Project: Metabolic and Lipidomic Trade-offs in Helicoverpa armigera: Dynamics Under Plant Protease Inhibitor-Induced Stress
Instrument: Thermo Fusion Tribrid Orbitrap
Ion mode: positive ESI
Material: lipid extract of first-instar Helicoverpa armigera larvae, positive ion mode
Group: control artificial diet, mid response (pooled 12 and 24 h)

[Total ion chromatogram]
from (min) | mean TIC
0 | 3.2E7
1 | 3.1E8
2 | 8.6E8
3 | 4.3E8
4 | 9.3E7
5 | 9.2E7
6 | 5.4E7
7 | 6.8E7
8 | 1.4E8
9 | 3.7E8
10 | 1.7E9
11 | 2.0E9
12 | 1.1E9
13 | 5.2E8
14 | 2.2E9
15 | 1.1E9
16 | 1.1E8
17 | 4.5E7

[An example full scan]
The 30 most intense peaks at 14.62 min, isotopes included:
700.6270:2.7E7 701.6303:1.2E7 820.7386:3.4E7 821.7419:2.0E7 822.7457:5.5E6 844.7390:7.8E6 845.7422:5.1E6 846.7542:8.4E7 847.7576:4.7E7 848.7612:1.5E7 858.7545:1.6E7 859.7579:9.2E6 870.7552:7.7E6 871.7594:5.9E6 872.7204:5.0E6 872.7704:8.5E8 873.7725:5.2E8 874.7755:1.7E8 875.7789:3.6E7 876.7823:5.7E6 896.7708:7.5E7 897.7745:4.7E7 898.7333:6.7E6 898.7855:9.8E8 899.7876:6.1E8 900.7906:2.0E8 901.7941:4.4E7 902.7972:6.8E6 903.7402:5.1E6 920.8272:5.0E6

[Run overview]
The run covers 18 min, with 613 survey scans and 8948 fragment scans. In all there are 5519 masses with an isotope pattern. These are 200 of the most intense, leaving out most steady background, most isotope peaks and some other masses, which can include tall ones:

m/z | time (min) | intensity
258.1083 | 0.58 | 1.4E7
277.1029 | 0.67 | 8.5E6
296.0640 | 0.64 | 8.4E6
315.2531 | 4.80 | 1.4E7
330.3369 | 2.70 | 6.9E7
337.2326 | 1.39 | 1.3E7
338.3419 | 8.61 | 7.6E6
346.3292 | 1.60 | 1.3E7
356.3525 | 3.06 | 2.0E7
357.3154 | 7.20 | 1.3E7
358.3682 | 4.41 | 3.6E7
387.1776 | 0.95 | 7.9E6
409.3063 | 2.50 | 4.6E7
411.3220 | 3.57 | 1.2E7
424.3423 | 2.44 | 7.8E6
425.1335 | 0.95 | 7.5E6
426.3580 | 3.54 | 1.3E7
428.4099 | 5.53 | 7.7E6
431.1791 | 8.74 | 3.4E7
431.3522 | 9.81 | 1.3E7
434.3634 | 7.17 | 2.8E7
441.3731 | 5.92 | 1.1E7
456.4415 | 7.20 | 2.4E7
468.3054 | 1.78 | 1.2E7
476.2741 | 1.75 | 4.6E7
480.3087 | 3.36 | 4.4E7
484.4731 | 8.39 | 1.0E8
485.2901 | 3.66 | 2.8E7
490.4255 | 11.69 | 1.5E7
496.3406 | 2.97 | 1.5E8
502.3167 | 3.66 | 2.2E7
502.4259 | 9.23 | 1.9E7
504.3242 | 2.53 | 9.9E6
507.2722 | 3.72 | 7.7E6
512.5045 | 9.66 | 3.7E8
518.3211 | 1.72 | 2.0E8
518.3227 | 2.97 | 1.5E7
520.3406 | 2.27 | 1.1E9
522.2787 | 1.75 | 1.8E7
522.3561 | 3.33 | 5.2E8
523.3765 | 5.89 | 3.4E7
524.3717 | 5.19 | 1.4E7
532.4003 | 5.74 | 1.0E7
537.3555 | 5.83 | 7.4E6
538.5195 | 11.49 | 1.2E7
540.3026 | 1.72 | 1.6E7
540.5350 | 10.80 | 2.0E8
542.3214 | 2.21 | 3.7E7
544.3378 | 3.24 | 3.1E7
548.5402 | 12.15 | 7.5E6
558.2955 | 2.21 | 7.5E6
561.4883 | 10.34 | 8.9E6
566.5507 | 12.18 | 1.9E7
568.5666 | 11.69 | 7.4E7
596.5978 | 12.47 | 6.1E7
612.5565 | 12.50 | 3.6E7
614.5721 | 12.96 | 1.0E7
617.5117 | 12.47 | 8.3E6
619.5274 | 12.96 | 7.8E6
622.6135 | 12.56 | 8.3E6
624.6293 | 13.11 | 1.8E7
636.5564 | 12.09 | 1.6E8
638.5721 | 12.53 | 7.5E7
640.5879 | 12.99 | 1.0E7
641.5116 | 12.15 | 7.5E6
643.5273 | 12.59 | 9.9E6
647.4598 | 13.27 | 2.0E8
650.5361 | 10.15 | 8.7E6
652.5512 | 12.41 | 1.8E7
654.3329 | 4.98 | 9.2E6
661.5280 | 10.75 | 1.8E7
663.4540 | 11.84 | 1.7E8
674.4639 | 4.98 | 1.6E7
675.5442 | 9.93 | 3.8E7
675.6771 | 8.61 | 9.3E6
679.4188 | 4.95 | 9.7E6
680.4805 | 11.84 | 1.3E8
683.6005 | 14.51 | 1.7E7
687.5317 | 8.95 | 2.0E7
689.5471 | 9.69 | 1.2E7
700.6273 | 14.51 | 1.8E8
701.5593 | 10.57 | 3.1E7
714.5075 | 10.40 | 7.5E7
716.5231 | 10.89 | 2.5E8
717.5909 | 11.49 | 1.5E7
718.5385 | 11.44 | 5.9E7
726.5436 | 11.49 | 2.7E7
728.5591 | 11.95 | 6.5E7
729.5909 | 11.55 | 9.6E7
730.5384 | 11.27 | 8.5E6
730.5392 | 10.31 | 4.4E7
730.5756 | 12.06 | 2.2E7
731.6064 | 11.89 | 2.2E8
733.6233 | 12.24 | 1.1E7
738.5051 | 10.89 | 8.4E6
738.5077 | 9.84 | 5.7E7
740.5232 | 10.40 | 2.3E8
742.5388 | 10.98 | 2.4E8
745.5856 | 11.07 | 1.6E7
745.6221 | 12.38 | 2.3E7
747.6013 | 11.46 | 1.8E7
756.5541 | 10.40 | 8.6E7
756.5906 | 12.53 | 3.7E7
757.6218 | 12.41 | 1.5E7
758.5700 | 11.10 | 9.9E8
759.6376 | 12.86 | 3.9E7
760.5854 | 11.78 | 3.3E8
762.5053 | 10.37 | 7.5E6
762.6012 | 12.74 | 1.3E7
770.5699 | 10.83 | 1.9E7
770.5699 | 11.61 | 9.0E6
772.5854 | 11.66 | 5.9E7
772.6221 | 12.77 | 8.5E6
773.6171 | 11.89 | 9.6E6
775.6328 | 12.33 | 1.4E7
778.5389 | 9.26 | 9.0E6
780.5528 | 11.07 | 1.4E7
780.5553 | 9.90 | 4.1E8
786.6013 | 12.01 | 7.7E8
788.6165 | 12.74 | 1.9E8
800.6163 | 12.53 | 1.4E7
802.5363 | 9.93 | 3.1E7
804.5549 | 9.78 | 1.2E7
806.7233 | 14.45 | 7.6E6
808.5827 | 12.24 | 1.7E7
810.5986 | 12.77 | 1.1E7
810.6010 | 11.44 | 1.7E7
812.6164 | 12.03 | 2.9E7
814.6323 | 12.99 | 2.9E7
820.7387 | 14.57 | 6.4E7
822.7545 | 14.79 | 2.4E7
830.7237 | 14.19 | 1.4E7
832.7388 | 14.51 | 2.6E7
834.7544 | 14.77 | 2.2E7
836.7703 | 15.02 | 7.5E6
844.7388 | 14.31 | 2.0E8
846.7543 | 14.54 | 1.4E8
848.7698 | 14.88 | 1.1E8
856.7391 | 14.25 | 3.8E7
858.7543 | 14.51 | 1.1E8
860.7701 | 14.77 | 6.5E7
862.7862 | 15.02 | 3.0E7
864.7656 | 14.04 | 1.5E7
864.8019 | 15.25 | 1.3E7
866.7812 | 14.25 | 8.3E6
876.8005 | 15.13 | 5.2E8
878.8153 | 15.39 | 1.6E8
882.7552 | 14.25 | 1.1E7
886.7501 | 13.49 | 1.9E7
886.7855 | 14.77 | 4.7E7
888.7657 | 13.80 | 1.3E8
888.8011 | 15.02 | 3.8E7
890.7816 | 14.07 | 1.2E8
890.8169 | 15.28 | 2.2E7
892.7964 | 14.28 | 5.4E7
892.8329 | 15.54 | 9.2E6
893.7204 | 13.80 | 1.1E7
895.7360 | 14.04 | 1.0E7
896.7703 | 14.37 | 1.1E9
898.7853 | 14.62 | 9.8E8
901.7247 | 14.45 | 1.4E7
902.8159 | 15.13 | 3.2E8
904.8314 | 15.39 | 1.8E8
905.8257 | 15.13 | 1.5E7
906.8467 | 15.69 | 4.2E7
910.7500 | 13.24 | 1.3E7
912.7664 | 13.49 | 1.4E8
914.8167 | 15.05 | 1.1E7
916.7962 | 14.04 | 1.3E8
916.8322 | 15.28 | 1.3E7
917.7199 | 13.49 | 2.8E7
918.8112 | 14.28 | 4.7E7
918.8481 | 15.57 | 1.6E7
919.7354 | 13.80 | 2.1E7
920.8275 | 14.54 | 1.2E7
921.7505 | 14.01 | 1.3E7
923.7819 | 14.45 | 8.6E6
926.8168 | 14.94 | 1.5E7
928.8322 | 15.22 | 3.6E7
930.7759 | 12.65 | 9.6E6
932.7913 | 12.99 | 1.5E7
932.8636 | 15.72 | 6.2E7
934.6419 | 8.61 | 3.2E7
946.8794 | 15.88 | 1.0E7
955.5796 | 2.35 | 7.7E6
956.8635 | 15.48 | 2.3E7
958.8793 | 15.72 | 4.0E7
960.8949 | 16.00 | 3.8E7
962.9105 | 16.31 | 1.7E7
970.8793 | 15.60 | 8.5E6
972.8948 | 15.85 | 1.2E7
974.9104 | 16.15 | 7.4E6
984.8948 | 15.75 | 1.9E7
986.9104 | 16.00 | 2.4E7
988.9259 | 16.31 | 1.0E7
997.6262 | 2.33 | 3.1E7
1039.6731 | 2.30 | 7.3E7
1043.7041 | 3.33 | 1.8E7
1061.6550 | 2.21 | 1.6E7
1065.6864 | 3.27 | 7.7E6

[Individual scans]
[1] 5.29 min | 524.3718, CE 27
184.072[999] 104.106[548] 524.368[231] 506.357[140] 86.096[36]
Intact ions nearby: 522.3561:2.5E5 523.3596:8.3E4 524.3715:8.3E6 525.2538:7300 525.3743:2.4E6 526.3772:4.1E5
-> [M+H]+ of LPC 18:0, C26H54NO7P (rule-based lipid annotation). Branching and the place of the chain on the backbone are not determined.
Peak formulas, by exact mass: 104.106: C5H14NO+; 184.072: C5H15NO4P+; 506.357: C26H53NO6P+; 524.368: precursor

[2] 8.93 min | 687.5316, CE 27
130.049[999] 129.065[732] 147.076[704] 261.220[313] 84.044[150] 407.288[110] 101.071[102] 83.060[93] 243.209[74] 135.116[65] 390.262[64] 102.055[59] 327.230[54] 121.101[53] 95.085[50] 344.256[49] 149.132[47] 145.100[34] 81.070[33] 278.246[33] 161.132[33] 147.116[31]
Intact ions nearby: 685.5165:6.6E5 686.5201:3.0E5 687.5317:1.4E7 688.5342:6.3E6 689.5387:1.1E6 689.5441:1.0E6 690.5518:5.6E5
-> Tentatively CCCCCC=CCC=CCCCCCCCC(=O)OC(C)CCCC=CCC=CCCCCCCCC(=O)NC(CCC(N)=O)C(=O)O or a related isomer (C41H70N2O6, [M+H]+). Estimated probability 0.52. Class: Carboxylic acids and derivatives.
Peak formulas, by exact mass: 83.060: C4H7N2+; 84.044: C4H6NO+; 95.085: C7H11+; 101.071: C4H9N2O+; 102.055: C4H8NO2+; 121.101: C9H13+; 129.065: C5H9N2O2+; 130.049: C5H8NO3+; 135.116: C10H15+; 147.076: C5H11N2O3+; 149.132: C11H17+; 243.209: C18H27+; 261.220: C18H29O+; 327.230: C22H31O2+; 344.256: C22H34NO2+; 390.262: C23H36NO4+; 407.288: C23H39N2O4+
Structure candidates for C41H70N2O6 [M+H]+, most likely first: CCCCCC=CCC=CCCCCCCCC(=O)OC(C)CCCC=CCC=CCCCCCCCC(=O)NC(CCC(N)=O)C(=O)O (0.29); CCCCCC=CCC=CCCCCCCCC(=O)OC(C=CCC=CCCCCC)CCCCCCC(=O)NC(CCC(N)=O)C(=O)O (in silico) (0.04); none of these (0.67)

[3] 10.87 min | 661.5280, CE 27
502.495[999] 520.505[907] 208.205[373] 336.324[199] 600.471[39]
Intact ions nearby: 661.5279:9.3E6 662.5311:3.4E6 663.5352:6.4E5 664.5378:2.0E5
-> [M+H]+ of C36H73N2O6P. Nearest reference: PE-Cer 14:1;O2/20:0; the fit is partial. Class: ceramide phosphoethanolamine.
Peak formulas, by exact mass: 502.495: C34H64NO+; 520.505: C34H66NO2+; 600.471: C34H67NO5P+

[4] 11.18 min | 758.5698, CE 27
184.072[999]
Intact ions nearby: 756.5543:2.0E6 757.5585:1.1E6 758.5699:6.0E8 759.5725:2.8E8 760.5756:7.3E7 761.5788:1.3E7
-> Lipid PC 34:2 (C42H80NO8P, [M+H]+); chains and positions are not fixed. Estimated probability 0.99.
Peak formulas, by exact mass: 184.072: C5H15NO4P+

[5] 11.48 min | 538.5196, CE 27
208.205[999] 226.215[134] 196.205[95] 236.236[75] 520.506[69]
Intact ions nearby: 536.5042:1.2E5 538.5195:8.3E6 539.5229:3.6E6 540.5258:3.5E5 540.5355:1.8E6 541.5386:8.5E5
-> A weak lead: Cer 34:1;O2, C34H67NO3, [M+H]+. Estimated probability 0.70.
Peak formulas, by exact mass: 196.205: C13H26N+; 208.205: C14H26N+; 226.215: C14H28NO+; 236.236: C16H30N+; 520.506: C34H66NO2+

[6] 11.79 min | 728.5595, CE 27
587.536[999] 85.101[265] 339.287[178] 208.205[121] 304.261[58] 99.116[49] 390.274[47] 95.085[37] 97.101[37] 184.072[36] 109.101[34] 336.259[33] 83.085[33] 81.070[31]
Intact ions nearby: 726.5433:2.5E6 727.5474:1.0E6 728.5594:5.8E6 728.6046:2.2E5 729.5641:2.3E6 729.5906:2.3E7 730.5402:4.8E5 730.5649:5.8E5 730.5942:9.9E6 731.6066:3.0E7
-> Lipid PE O-36:3 (C41H78NO7P, [M+H]+); chains and positions are not fixed. Estimated probability 0.98.
Peak formulas, by exact mass: 85.101: C6H13+; 99.116: C7H15+; 208.205: C14H26N+; 304.261: C20H34NO+; 339.287: C21H39O3+; 390.274: C20H41NO4P+; 587.536: C39H71O3+

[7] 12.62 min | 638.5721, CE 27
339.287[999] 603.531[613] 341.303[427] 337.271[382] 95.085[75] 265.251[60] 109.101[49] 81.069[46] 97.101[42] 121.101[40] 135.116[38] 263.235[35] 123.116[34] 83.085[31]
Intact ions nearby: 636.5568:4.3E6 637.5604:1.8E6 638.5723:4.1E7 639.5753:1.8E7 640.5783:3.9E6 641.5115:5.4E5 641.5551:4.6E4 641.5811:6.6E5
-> Fragments are those of a diacylglycerol. Mass fits DG 36:2, C39H72O5, as [M+NH4]+.
Peak formulas, by exact mass: 81.069: C6H9+; 95.085: C7H11+; 97.101: C7H13+; 109.101: C8H13+; 121.101: C9H13+; 265.251: C18H33O+; 337.271: C21H37O3+; 339.287: C21H39O3+; 341.303: C21H41O3+; 603.531: C39H71O4+

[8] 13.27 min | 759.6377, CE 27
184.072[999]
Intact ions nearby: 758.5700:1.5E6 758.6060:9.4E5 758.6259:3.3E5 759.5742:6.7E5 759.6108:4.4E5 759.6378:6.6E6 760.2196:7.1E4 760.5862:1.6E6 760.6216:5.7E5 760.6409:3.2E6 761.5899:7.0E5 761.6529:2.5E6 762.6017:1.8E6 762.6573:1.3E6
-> Lipid SM 38:1;O2 (C43H87N2O6P, [M+H]+); chains and positions are not fixed. Estimated probability 1.00.
Peak formulas, by exact mass: 184.072: C5H15NO4P+

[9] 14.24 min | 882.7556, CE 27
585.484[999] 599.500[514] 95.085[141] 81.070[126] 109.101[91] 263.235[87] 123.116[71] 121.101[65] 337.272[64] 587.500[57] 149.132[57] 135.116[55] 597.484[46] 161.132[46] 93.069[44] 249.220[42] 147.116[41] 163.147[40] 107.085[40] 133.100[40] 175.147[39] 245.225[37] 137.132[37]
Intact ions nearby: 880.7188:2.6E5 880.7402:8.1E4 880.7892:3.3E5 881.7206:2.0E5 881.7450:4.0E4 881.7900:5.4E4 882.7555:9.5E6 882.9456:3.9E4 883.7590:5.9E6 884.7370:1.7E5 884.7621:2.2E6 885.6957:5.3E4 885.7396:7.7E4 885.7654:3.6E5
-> [M+NH4]+ of TG 53:6, C56H96O6 (rule-based lipid annotation).
Peak formulas, by exact mass: 81.070: C6H9+; 93.069: C7H9+; 95.085: C7H11+; 109.101: C8H13+; 121.101: C9H13+; 123.116: C9H15+; 135.116: C10H15+; 147.116: C11H15+; 149.132: C11H17+; 161.132: C12H17+; 163.147: C12H19+; 249.220: C17H29O+; 263.235: C18H31O+; 337.272: C21H37O3+; 585.484: C38H65O4+; 587.500: C38H67O4+; 597.484: C39H65O4+; 599.500: C39H67O4+

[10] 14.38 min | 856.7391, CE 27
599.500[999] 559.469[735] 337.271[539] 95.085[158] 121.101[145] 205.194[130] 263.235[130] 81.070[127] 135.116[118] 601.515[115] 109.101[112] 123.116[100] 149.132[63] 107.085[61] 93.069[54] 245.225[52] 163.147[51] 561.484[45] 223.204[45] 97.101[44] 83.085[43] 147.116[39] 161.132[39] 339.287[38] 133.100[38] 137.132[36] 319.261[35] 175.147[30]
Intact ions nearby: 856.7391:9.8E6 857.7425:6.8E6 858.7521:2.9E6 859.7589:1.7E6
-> Level 3: TG 51:5 | C54H94O6 | [M+NH4]+. Only the total of carbons and double bonds is known.
Peak formulas, by exact mass: 81.070: C6H9+; 83.085: C6H11+; 93.069: C7H9+; 95.085: C7H11+; 97.101: C7H13+; 107.085: C8H11+; 109.101: C8H13+; 121.101: C9H13+; 123.116: C9H15+; 135.116: C10H15+; 149.132: C11H17+; 163.147: C12H19+; 205.194: C15H25+; 223.204: C15H27O+; 245.225: C18H29+; 263.235: C18H31O+; 337.271: C21H37O3+; 559.469: C36H63O4+; 561.484: C36H65O4+; 599.500: C39H67O4+; 601.515: C39H69O4+

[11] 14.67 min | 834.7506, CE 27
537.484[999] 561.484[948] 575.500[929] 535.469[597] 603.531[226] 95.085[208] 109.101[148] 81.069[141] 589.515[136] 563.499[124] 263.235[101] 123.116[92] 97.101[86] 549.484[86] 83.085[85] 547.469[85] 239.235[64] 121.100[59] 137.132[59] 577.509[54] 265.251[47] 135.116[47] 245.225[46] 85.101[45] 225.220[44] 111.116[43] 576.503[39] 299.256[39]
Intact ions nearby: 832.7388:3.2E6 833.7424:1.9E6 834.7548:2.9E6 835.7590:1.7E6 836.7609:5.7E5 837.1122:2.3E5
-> Lipid: TG 49:2 (C52H96O6, [M+NH4]+).
Peak formulas, by exact mass: 81.069: C6H9+; 83.085: C6H11+; 85.101: C6H13+; 95.085: C7H11+; 97.101: C7H13+; 109.101: C8H13+; 111.116: C8H15+; 121.100: C9H13+; 123.116: C9H15+; 135.116: C10H15+; 137.132: C10H17+; 225.220: C15H29O+; 239.235: C16H31O+; 245.225: C18H29+; 263.235: C18H31O+; 265.251: C18H33O+; 535.469: C34H63O4+; 537.484: C34H65O4+; 547.469: C35H63O4+; 549.484: C35H65O4+; 561.484: C36H65O4+; 563.499: C36H67O4+; 575.500: C37H67O4+; 589.515: C38H69O4+; 603.531: C39H71O4+

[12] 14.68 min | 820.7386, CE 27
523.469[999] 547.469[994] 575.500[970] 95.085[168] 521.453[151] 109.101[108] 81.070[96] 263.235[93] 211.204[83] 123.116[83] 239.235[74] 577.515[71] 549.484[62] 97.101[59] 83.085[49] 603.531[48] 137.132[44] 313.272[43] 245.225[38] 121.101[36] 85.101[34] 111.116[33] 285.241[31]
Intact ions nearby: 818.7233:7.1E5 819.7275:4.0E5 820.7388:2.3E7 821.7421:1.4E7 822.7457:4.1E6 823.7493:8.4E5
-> Level 3: TG 48:2 | C51H94O6 | [M+NH4]+.
Peak formulas, by exact mass: 81.070: C6H9+; 83.085: C6H11+; 95.085: C7H11+; 97.101: C7H13+; 109.101: C8H13+; 123.116: C9H15+; 137.132: C10H17+; 211.204: C14H27O+; 239.235: C16H31O+; 263.235: C18H31O+; 313.272: C19H37O3+; 521.453: C33H61O4+; 523.469: C33H63O4+; 547.469: C35H63O4+; 549.484: C35H65O4+; 575.500: C37H67O4+; 577.515: C37H69O4+; 603.531: C39H71O4+

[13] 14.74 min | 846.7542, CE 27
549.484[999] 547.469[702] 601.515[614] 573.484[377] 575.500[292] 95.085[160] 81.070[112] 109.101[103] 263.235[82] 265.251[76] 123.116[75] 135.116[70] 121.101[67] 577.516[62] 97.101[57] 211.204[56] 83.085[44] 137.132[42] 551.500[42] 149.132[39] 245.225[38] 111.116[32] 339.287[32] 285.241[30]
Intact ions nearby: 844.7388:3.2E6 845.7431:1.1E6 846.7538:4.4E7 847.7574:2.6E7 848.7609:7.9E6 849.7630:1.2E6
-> triacylglycerol; TG 50:3; C53H96O6; [M+NH4]+.
Peak formulas, by exact mass: 81.070: C6H9+; 83.085: C6H11+; 95.085: C7H11+; 97.101: C7H13+; 109.101: C8H13+; 121.101: C9H13+; 123.116: C9H15+; 135.116: C10H15+; 137.132: C10H17+; 211.204: C14H27O+; 263.235: C18H31O+; 265.251: C18H33O+; 547.469: C35H63O4+; 549.484: C35H65O4+; 551.500: C35H67O4+; 573.484: C37H65O4+; 575.500: C37H67O4+; 577.516: C37H69O4+; 601.515: C39H69O4+

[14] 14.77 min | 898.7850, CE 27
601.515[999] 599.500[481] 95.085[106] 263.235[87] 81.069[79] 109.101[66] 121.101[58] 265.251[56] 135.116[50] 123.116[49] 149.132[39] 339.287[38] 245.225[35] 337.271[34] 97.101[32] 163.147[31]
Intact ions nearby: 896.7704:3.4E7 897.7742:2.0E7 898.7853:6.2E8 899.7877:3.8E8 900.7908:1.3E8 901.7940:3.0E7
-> [M+NH4]+ of TG 54:5, C57H100O6 (rule-based lipid annotation).
Peak formulas, by exact mass: 81.069: C6H9+; 95.085: C7H11+; 109.101: C8H13+; 121.101: C9H13+; 123.116: C9H15+; 135.116: C10H15+; 263.235: C18H31O+; 265.251: C18H33O+; 599.500: C39H67O4+; 601.515: C39H69O4+

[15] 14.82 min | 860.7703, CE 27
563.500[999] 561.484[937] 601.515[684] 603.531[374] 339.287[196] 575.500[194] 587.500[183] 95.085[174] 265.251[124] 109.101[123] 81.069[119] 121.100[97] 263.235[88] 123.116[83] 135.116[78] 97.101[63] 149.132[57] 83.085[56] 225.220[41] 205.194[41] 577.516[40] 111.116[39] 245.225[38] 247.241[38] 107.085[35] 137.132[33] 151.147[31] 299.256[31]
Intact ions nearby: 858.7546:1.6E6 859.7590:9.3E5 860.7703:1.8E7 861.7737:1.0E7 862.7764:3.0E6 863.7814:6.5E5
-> triacylglycerol; TG 51:3; C54H98O6; [M+NH4]+.
Peak formulas, by exact mass: 81.069: C6H9+; 83.085: C6H11+; 95.085: C7H11+; 97.101: C7H13+; 109.101: C8H13+; 121.100: C9H13+; 123.116: C9H15+; 135.116: C10H15+; 149.132: C11H17+; 205.194: C15H25+; 225.220: C15H29O+; 263.235: C18H31O+; 265.251: C18H33O+; 339.287: C21H39O3+; 561.484: C36H65O4+; 563.500: C36H67O4+; 575.500: C37H67O4+; 577.516: C37H69O4+; 587.500: C38H67O4+; 601.515: C39H69O4+; 603.531: C39H71O4+

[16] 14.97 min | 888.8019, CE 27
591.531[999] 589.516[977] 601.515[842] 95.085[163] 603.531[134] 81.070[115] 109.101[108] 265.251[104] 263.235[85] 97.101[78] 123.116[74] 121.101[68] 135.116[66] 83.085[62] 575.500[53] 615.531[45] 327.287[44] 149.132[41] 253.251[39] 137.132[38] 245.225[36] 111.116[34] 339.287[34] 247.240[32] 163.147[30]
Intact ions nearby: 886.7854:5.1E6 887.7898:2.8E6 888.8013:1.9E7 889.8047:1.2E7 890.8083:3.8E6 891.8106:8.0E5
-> Lipid: TG 53:3 (C56H102O6, [M+NH4]+).
Peak formulas, by exact mass: 81.070: C6H9+; 83.085: C6H11+; 95.085: C7H11+; 97.101: C7H13+; 109.101: C8H13+; 121.101: C9H13+; 123.116: C9H15+; 135.116: C10H15+; 149.132: C11H17+; 263.235: C18H31O+; 265.251: C18H33O+; 327.287: C20H39O3+; 575.500: C37H67O4+; 589.516: C38H69O4+; 591.531: C38H71O4+; 601.515: C39H69O4+; 603.531: C39H71O4+; 615.531: C40H71O4+

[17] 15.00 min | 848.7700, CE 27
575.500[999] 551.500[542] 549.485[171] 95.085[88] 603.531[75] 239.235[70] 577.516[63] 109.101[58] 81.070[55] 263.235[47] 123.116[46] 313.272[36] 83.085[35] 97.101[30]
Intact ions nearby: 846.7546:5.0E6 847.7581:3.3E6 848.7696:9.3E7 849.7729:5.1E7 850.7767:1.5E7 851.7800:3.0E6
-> Level 3: TG 50:2 | C53H98O6 | [M+NH4]+.
Peak formulas, by exact mass: 81.070: C6H9+; 95.085: C7H11+; 109.101: C8H13+; 123.116: C9H15+; 239.235: C16H31O+; 263.235: C18H31O+; 549.485: C35H65O4+; 551.500: C35H67O4+; 575.500: C37H67O4+; 577.516: C37H69O4+; 603.531: C39H71O4+

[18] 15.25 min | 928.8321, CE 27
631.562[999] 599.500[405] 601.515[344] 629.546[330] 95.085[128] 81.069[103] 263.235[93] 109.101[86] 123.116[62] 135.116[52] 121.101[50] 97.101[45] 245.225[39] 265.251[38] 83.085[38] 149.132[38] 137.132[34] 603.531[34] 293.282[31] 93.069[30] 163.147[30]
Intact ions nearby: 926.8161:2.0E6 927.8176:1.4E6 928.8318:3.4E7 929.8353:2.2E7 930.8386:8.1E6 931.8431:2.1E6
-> Level 3: TG 56:4 | C59H106O6 | [M+NH4]+.
Peak formulas, by exact mass: 81.069: C6H9+; 95.085: C7H11+; 97.101: C7H13+; 109.101: C8H13+; 121.101: C9H13+; 123.116: C9H15+; 135.116: C10H15+; 263.235: C18H31O+; 599.500: C39H67O4+; 601.515: C39H69O4+; 629.546: C41H73O4+; 631.562: C41H75O4+

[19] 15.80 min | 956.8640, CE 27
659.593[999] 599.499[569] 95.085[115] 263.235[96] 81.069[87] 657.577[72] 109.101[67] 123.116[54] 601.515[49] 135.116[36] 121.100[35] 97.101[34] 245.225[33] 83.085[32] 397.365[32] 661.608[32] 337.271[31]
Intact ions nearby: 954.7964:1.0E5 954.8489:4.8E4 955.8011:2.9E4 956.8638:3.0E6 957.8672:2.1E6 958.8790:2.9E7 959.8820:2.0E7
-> [M+NH4]+ of TG 58:4, C61H110O6 (rule-based lipid annotation).
Peak formulas, by exact mass: 81.069: C6H9+; 95.085: C7H11+; 109.101: C8H13+; 123.116: C9H15+; 263.235: C18H31O+; 599.499: C39H67O4+; 601.515: C39H69O4+; 657.577: C43H77O4+; 659.593: C43H79O4+

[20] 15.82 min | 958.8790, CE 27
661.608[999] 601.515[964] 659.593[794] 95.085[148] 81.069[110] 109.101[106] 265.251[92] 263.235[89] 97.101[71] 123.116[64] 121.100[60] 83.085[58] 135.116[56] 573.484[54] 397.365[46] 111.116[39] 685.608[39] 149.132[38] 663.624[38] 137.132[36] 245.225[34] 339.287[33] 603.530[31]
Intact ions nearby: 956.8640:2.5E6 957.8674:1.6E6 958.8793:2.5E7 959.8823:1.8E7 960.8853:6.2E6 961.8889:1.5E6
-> [M+NH4]+ of TG 58:3, C61H112O6 (rule-based lipid annotation). Only the total of carbons and double bonds is known.
Peak formulas, by exact mass: 81.069: C6H9+; 83.085: C6H11+; 95.085: C7H11+; 97.101: C7H13+; 109.101: C8H13+; 121.100: C9H13+; 123.116: C9H15+; 135.116: C10H15+; 263.235: C18H31O+; 265.251: C18H33O+; 397.365: C25H49O3+; 573.484: C37H65O4+; 601.515: C39H69O4+; 659.593: C43H79O4+; 661.608: C43H81O4+

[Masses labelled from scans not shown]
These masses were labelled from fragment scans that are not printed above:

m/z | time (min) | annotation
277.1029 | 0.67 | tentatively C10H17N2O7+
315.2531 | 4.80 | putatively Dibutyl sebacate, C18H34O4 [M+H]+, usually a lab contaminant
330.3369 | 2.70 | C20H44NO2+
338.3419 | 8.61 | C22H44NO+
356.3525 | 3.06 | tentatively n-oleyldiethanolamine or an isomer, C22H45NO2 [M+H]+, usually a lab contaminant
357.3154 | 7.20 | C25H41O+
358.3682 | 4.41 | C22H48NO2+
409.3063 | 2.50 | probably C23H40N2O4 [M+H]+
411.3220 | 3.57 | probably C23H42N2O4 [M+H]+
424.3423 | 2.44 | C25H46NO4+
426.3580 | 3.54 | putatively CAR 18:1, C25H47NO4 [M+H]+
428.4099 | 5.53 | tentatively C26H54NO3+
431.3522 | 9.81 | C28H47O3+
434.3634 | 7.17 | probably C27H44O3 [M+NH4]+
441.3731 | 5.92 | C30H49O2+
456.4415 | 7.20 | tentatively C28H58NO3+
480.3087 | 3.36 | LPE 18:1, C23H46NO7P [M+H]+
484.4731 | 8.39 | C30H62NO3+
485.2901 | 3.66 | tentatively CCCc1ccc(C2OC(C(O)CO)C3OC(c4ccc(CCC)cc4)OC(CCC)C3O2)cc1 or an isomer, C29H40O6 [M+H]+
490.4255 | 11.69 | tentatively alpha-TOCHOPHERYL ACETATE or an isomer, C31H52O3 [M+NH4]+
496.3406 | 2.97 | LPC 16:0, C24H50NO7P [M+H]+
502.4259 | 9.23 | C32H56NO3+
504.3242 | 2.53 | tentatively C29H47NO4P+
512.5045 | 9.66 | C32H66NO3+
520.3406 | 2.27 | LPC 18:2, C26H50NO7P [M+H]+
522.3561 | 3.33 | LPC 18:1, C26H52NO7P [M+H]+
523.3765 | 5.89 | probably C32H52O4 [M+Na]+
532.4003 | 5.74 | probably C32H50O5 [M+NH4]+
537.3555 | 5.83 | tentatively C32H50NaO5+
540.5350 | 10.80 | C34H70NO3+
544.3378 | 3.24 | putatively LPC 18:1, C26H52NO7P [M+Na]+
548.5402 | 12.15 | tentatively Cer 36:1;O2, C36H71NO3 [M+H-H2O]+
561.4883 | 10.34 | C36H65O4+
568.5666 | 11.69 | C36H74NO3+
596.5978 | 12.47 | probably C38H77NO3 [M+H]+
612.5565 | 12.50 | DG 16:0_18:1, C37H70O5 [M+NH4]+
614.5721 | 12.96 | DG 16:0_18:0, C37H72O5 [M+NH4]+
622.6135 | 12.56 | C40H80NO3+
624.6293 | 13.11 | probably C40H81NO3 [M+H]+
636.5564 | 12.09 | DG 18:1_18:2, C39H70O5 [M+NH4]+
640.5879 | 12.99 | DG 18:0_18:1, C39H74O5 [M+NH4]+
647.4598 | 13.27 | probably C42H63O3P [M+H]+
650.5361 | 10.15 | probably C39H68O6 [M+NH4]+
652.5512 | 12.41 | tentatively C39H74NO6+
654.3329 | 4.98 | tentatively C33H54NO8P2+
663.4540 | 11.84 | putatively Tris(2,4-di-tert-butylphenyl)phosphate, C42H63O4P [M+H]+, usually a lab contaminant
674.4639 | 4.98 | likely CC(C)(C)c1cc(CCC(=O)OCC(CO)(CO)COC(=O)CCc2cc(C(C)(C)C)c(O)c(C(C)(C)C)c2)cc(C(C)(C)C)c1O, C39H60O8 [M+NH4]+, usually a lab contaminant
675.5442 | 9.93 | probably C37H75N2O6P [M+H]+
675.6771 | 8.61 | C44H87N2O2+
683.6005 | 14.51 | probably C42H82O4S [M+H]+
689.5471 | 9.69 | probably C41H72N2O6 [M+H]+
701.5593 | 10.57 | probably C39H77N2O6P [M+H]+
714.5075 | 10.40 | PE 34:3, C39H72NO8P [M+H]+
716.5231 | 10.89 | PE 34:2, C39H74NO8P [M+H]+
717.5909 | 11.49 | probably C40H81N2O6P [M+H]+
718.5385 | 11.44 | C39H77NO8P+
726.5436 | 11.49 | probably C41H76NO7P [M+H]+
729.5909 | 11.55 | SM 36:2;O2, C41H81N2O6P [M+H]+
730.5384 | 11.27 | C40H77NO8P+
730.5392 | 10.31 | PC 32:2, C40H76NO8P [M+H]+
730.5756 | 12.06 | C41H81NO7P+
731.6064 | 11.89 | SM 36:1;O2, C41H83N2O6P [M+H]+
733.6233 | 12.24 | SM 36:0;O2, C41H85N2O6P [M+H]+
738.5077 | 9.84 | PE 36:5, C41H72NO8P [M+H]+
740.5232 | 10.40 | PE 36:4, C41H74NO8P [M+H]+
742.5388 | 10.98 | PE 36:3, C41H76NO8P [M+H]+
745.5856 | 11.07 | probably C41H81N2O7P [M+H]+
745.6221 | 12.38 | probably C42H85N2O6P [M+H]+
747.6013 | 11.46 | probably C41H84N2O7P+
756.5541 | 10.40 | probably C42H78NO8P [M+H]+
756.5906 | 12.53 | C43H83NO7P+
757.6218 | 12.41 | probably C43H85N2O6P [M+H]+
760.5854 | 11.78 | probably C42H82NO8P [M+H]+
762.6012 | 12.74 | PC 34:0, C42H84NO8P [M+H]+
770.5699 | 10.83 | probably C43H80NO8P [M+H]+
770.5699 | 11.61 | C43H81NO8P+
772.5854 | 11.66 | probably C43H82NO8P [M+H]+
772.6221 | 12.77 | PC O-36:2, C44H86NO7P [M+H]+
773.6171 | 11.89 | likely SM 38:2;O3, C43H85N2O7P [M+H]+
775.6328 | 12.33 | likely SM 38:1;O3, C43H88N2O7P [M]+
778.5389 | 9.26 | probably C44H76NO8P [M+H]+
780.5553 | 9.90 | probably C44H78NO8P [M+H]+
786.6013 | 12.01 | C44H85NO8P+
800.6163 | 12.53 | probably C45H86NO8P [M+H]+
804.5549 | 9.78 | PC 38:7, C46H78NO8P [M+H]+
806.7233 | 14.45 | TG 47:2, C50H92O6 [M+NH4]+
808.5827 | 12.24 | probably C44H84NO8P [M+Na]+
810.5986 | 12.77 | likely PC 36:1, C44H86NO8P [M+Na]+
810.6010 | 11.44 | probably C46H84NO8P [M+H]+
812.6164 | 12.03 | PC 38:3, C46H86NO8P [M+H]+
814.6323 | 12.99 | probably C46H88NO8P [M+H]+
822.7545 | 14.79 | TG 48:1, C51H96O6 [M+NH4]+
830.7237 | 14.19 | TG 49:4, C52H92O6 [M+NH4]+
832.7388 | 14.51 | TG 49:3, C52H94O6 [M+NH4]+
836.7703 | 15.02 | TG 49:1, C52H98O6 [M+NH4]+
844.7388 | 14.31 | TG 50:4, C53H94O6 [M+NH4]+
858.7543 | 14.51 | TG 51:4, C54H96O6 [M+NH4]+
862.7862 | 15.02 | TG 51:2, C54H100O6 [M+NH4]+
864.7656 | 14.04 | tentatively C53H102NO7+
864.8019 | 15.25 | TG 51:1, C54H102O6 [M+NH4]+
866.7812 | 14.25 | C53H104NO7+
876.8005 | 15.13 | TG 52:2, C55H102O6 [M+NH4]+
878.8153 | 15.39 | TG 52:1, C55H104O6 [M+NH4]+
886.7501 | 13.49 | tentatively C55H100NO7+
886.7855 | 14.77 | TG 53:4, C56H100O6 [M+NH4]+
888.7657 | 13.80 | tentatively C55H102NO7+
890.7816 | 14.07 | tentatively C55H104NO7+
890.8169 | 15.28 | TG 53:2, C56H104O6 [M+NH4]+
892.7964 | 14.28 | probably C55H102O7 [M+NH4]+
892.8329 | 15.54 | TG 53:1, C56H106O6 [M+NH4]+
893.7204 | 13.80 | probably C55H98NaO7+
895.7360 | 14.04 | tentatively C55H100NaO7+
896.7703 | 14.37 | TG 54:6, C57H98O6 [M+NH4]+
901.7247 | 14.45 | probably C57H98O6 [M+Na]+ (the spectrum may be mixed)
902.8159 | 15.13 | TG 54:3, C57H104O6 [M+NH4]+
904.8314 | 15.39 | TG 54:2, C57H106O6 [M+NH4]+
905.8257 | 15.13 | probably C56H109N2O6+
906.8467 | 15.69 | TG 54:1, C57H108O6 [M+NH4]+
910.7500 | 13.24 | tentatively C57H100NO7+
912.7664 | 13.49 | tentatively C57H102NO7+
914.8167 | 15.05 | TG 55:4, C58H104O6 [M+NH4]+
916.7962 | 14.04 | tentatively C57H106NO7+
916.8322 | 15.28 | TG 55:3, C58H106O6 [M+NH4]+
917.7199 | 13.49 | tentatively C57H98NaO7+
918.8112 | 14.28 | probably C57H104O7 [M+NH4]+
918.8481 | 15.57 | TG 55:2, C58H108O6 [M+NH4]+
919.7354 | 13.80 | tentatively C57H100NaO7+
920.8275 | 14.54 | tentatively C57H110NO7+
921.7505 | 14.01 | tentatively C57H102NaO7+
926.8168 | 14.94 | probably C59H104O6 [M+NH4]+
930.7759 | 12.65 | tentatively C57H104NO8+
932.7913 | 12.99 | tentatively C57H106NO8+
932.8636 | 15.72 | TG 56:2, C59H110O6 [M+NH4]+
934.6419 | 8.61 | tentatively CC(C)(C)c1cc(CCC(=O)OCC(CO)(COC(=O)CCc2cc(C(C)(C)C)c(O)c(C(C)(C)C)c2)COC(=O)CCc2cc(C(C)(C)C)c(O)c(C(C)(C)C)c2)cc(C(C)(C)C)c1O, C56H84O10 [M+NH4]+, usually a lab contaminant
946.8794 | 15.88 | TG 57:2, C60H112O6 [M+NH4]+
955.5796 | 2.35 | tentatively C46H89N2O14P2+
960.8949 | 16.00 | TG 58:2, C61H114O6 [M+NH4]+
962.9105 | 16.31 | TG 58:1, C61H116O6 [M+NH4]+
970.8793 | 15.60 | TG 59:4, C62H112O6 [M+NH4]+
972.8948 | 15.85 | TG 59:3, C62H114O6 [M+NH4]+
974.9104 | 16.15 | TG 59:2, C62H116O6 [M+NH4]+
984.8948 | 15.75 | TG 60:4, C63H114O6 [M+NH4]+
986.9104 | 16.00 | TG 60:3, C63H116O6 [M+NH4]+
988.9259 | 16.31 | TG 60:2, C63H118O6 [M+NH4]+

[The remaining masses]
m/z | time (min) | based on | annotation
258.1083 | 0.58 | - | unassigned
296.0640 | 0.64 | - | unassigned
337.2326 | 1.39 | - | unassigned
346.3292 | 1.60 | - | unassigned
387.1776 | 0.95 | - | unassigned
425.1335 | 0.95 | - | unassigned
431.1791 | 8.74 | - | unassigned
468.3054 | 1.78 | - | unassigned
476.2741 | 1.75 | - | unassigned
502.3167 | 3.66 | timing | probably [M+NH4]+ of the molecule that gives 485.2901 (C29H40O6)
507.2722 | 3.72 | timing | probably [M+Na]+ of the molecule that gives 485.2901 (C29H40O6)
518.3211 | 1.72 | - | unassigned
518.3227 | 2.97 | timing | probably [M+Na]+ of the molecule that gives 496.3406 (LPC 16:0)
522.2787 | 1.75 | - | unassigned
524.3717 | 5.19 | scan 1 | LPC 18:0, C26H54NO7P [M+H]+
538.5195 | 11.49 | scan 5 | tentatively Cer 34:1;O2, C34H67NO3 [M+H]+
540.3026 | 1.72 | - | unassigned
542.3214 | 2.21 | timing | probably [M+Na]+ of the molecule that gives 520.3406 (LPC 18:2)
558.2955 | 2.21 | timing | probably [M+K]+ of the molecule that gives 520.3406 (LPC 18:2)
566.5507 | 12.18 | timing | probably [M+H]+ of the molecule that gives 548.5402 (tentatively Cer 36:1;O2)
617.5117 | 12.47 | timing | probably [M+Na]+ of the molecule that gives 612.5565 (DG 16:0_18:1)
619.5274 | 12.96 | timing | probably [M+Na]+ of the molecule that gives 614.5721 (DG 16:0_18:0)
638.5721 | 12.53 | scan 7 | DG 36:2, C39H72O5 [M+NH4]+
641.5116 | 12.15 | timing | probably [M+Na]+ of the molecule that gives 636.5564 (DG 18:1_18:2)
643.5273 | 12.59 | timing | probably [M+Na]+ of the molecule that gives 638.5721 (DG 36:2)
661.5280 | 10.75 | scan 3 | tentatively PE-Cer 14:1;O2/20:0 or an isomer, C36H73N2O6P [M+H]+
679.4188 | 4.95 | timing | probably [M+Na]+ of the molecule that gives 674.4639 (C39H60O8), usually a lab contaminant
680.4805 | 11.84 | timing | probably [M+NH4]+ of the molecule that gives 663.4540 (putatively Tris(2,4-di-tert-butylphenyl)phosphate), usually a lab contaminant
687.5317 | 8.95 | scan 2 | tentatively CCCCCC=CCC=CCCCCCCCC(=O)OC(C)CCCC=CCC=CCCCCCCCC(=O)NC(CCC(N)=O)C(=O)O or an isomer, C41H70N2O6 [M+H]+
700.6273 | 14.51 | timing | probably [M+NH4]+ of the molecule that gives 683.6005 (C42H82O4S)
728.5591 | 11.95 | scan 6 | PE O-36:3, C41H78NO7P [M+H]+
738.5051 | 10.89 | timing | probably [M+Na]+ of the molecule that gives 716.5231 (PE 34:2)
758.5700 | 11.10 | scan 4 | PC 34:2, C42H80NO8P [M+H]+
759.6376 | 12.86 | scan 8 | SM 38:1;O2, C43H87N2O6P [M+H]+
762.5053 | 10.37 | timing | probably [M+Na]+ of the molecule that gives 740.5232 (PE 36:4)
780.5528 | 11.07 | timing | probably [M+Na]+ of the molecule that gives 758.5700 (PC 34:2)
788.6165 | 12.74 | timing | probably [M+H]+ of the molecule that gives 810.5986 (likely PC 36:1)
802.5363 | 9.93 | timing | probably [M+Na]+ of the molecule that gives 780.5553 (C44H78NO8P)
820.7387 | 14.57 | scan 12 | TG 48:2, C51H94O6 [M+NH4]+
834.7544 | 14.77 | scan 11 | TG 49:2, C52H96O6 [M+NH4]+
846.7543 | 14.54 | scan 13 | TG 50:3, C53H96O6 [M+NH4]+
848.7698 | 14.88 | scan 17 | TG 50:2, C53H98O6 [M+NH4]+
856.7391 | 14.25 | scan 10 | TG 51:5, C54H94O6 [M+NH4]+
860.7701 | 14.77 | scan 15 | TG 51:3, C54H98O6 [M+NH4]+
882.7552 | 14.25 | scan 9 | TG 53:6, C56H96O6 [M+NH4]+
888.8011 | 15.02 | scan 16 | TG 53:3, C56H102O6 [M+NH4]+
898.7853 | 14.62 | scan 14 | TG 54:5, C57H100O6 [M+NH4]+
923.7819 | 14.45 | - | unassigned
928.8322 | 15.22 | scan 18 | TG 56:4, C59H106O6 [M+NH4]+
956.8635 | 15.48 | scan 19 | TG 58:4, C61H110O6 [M+NH4]+
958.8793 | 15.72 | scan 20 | TG 58:3, C61H112O6 [M+NH4]+
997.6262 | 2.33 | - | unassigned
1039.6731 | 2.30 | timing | probably [2M+H]+ of the molecule that gives 520.3406 (LPC 18:2)
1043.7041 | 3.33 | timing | probably [2M+H]+ of the molecule that gives 522.3561 (LPC 18:1)
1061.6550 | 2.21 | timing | probably [2M+Na]+ of the molecule that gives 520.3406 (LPC 18:2)
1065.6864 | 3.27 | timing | probably [2M+Na]+ of the molecule that gives 522.3561 (LPC 18:1)

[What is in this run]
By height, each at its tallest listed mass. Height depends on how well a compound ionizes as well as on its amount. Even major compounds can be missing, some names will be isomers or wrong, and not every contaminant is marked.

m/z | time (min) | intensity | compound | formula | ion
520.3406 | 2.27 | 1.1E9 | LPC 18:2 | C26H50NO7P | [M+H]+
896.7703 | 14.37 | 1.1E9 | TG 54:6 | C57H98O6 | [M+NH4]+
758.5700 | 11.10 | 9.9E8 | PC 34:2 | C42H80NO8P | [M+H]+
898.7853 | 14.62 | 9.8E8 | TG 54:5 | C57H100O6 | [M+NH4]+
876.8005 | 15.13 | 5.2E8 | TG 52:2 | C55H102O6 | [M+NH4]+
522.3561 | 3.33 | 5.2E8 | LPC 18:1 | C26H52NO7P | [M+H]+
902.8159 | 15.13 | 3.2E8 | TG 54:3 | C57H104O6 | [M+NH4]+
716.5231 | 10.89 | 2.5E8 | PE 34:2 | C39H74NO8P | [M+H]+
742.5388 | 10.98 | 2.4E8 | PE 36:3 | C41H76NO8P | [M+H]+
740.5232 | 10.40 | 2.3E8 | PE 36:4 | C41H74NO8P | [M+H]+
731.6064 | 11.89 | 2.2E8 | SM 36:1;O2 | C41H83N2O6P | [M+H]+
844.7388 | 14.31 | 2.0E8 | TG 50:4 | C53H94O6 | [M+NH4]+
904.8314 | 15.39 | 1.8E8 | TG 54:2 | C57H106O6 | [M+NH4]+
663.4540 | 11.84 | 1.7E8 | putatively Tris(2,4-di-tert-butylphenyl)phosphate, usually a lab contaminant | C42H63O4P | [M+H]+
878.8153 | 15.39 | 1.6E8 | TG 52:1 | C55H104O6 | [M+NH4]+
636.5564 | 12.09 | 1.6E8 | DG 18:1_18:2 | C39H70O5 | [M+NH4]+
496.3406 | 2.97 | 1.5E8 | LPC 16:0 | C24H50NO7P | [M+H]+
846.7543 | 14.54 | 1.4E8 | TG 50:3 | C53H96O6 | [M+NH4]+
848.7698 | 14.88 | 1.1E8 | TG 50:2 | C53H98O6 | [M+NH4]+
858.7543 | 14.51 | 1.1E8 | TG 51:4 | C54H96O6 | [M+NH4]+
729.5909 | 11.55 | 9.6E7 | SM 36:2;O2 | C41H81N2O6P | [M+H]+
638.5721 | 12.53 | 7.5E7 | DG 36:2 | C39H72O5 | [M+NH4]+
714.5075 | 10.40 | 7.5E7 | PE 34:3 | C39H72NO8P | [M+H]+
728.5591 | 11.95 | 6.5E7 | PE O-36:3 | C41H78NO7P | [M+H]+
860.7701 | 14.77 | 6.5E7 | TG 51:3 | C54H98O6 | [M+NH4]+
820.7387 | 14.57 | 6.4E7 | TG 48:2 | C51H94O6 | [M+NH4]+
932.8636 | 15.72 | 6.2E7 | TG 56:2 | C59H110O6 | [M+NH4]+
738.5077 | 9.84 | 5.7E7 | PE 36:5 | C41H72NO8P | [M+H]+
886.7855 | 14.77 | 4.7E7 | TG 53:4 | C56H100O6 | [M+NH4]+
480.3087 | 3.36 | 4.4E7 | LPE 18:1 | C23H46NO7P | [M+H]+
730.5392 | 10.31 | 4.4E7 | PC 32:2 | C40H76NO8P | [M+H]+
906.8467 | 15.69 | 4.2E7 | TG 54:1 | C57H108O6 | [M+NH4]+
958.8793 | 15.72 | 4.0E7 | TG 58:3 | C61H112O6 | [M+NH4]+
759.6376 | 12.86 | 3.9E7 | SM 38:1;O2 | C43H87N2O6P | [M+H]+
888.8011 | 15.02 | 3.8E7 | TG 53:3 | C56H102O6 | [M+NH4]+
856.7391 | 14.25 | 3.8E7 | TG 51:5 | C54H94O6 | [M+NH4]+
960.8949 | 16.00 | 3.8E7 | TG 58:2 | C61H114O6 | [M+NH4]+
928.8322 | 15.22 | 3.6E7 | TG 56:4 | C59H106O6 | [M+NH4]+
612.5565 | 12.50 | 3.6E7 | DG 16:0_18:1 | C37H70O5 | [M+NH4]+
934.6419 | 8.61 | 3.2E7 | tentatively CC(C)(C)c1cc(CCC(=O)OCC(CO)(COC(=O)CCc2cc(C(C)(C)C)c(O)c(C(C)(C)C)c2)COC(=O)CCc2cc(C(C)(C)C)c(O)c(C(C)(C)C)c2)cc(C(C)(C)C)c1O, usually a lab contaminant | C56H84O10 | [M+NH4]+
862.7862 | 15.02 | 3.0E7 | TG 51:2 | C54H100O6 | [M+NH4]+
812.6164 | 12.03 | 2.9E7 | PC 38:3 | C46H86NO8P | [M+H]+
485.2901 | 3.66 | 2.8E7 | tentatively CCCc1ccc(C2OC(C(O)CO)C3OC(c4ccc(CCC)cc4)OC(CCC)C3O2)cc1 or an isomer | C29H40O6 | [M+H]+
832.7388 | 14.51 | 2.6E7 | TG 49:3 | C52H94O6 | [M+NH4]+
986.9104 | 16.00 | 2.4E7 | TG 60:3 | C63H116O6 | [M+NH4]+
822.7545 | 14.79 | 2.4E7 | TG 48:1 | C51H96O6 | [M+NH4]+
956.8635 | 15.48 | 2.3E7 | TG 58:4 | C61H110O6 | [M+NH4]+
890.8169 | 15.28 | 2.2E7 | TG 53:2 | C56H104O6 | [M+NH4]+
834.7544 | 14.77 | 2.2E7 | TG 49:2 | C52H96O6 | [M+NH4]+
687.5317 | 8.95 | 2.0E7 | tentatively CCCCCC=CCC=CCCCCCCCC(=O)OC(C)CCCC=CCC=CCCCCCCCC(=O)NC(CCC(N)=O)C(=O)O or an isomer | C41H70N2O6 | [M+H]+
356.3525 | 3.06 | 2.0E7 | tentatively n-oleyldiethanolamine or an isomer, usually a lab contaminant | C22H45NO2 | [M+H]+
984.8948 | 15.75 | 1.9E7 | TG 60:4 | C63H114O6 | [M+NH4]+
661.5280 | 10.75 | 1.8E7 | tentatively PE-Cer 14:1;O2/20:0 or an isomer | C36H73N2O6P | [M+H]+
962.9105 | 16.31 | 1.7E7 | TG 58:1 | C61H116O6 | [M+NH4]+
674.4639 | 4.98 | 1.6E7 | likely CC(C)(C)c1cc(CCC(=O)OCC(CO)(CO)COC(=O)CCc2cc(C(C)(C)C)c(O)c(C(C)(C)C)c2)cc(C(C)(C)C)c1O, usually a lab contaminant | C39H60O8 | [M+NH4]+
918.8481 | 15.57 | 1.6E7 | TG 55:2 | C58H108O6 | [M+NH4]+
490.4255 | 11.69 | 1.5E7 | tentatively alpha-TOCHOPHERYL ACETATE or an isomer | C31H52O3 | [M+NH4]+
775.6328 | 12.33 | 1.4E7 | likely SM 38:1;O3 | C43H88N2O7P | [M]+
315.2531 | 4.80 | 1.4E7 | putatively Dibutyl sebacate, usually a lab contaminant | C18H34O4 | [M+H]+
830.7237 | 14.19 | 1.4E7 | TG 49:4 | C52H92O6 | [M+NH4]+
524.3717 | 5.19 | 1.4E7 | LPC 18:0 | C26H54NO7P | [M+H]+
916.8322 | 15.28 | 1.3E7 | TG 55:3 | C58H106O6 | [M+NH4]+
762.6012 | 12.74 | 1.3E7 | PC 34:0 | C42H84NO8P | [M+H]+
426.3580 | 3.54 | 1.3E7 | putatively CAR 18:1 | C25H47NO4 | [M+H]+
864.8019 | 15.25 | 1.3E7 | TG 51:1 | C54H102O6 | [M+NH4]+
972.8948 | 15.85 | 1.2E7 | TG 59:3 | C62H114O6 | [M+NH4]+
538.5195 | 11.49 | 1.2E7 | tentatively Cer 34:1;O2 | C34H67NO3 | [M+H]+
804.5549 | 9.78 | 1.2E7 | PC 38:7 | C46H78NO8P | [M+H]+
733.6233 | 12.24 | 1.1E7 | SM 36:0;O2 | C41H85N2O6P | [M+H]+
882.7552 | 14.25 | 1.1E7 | TG 53:6 | C56H96O6 | [M+NH4]+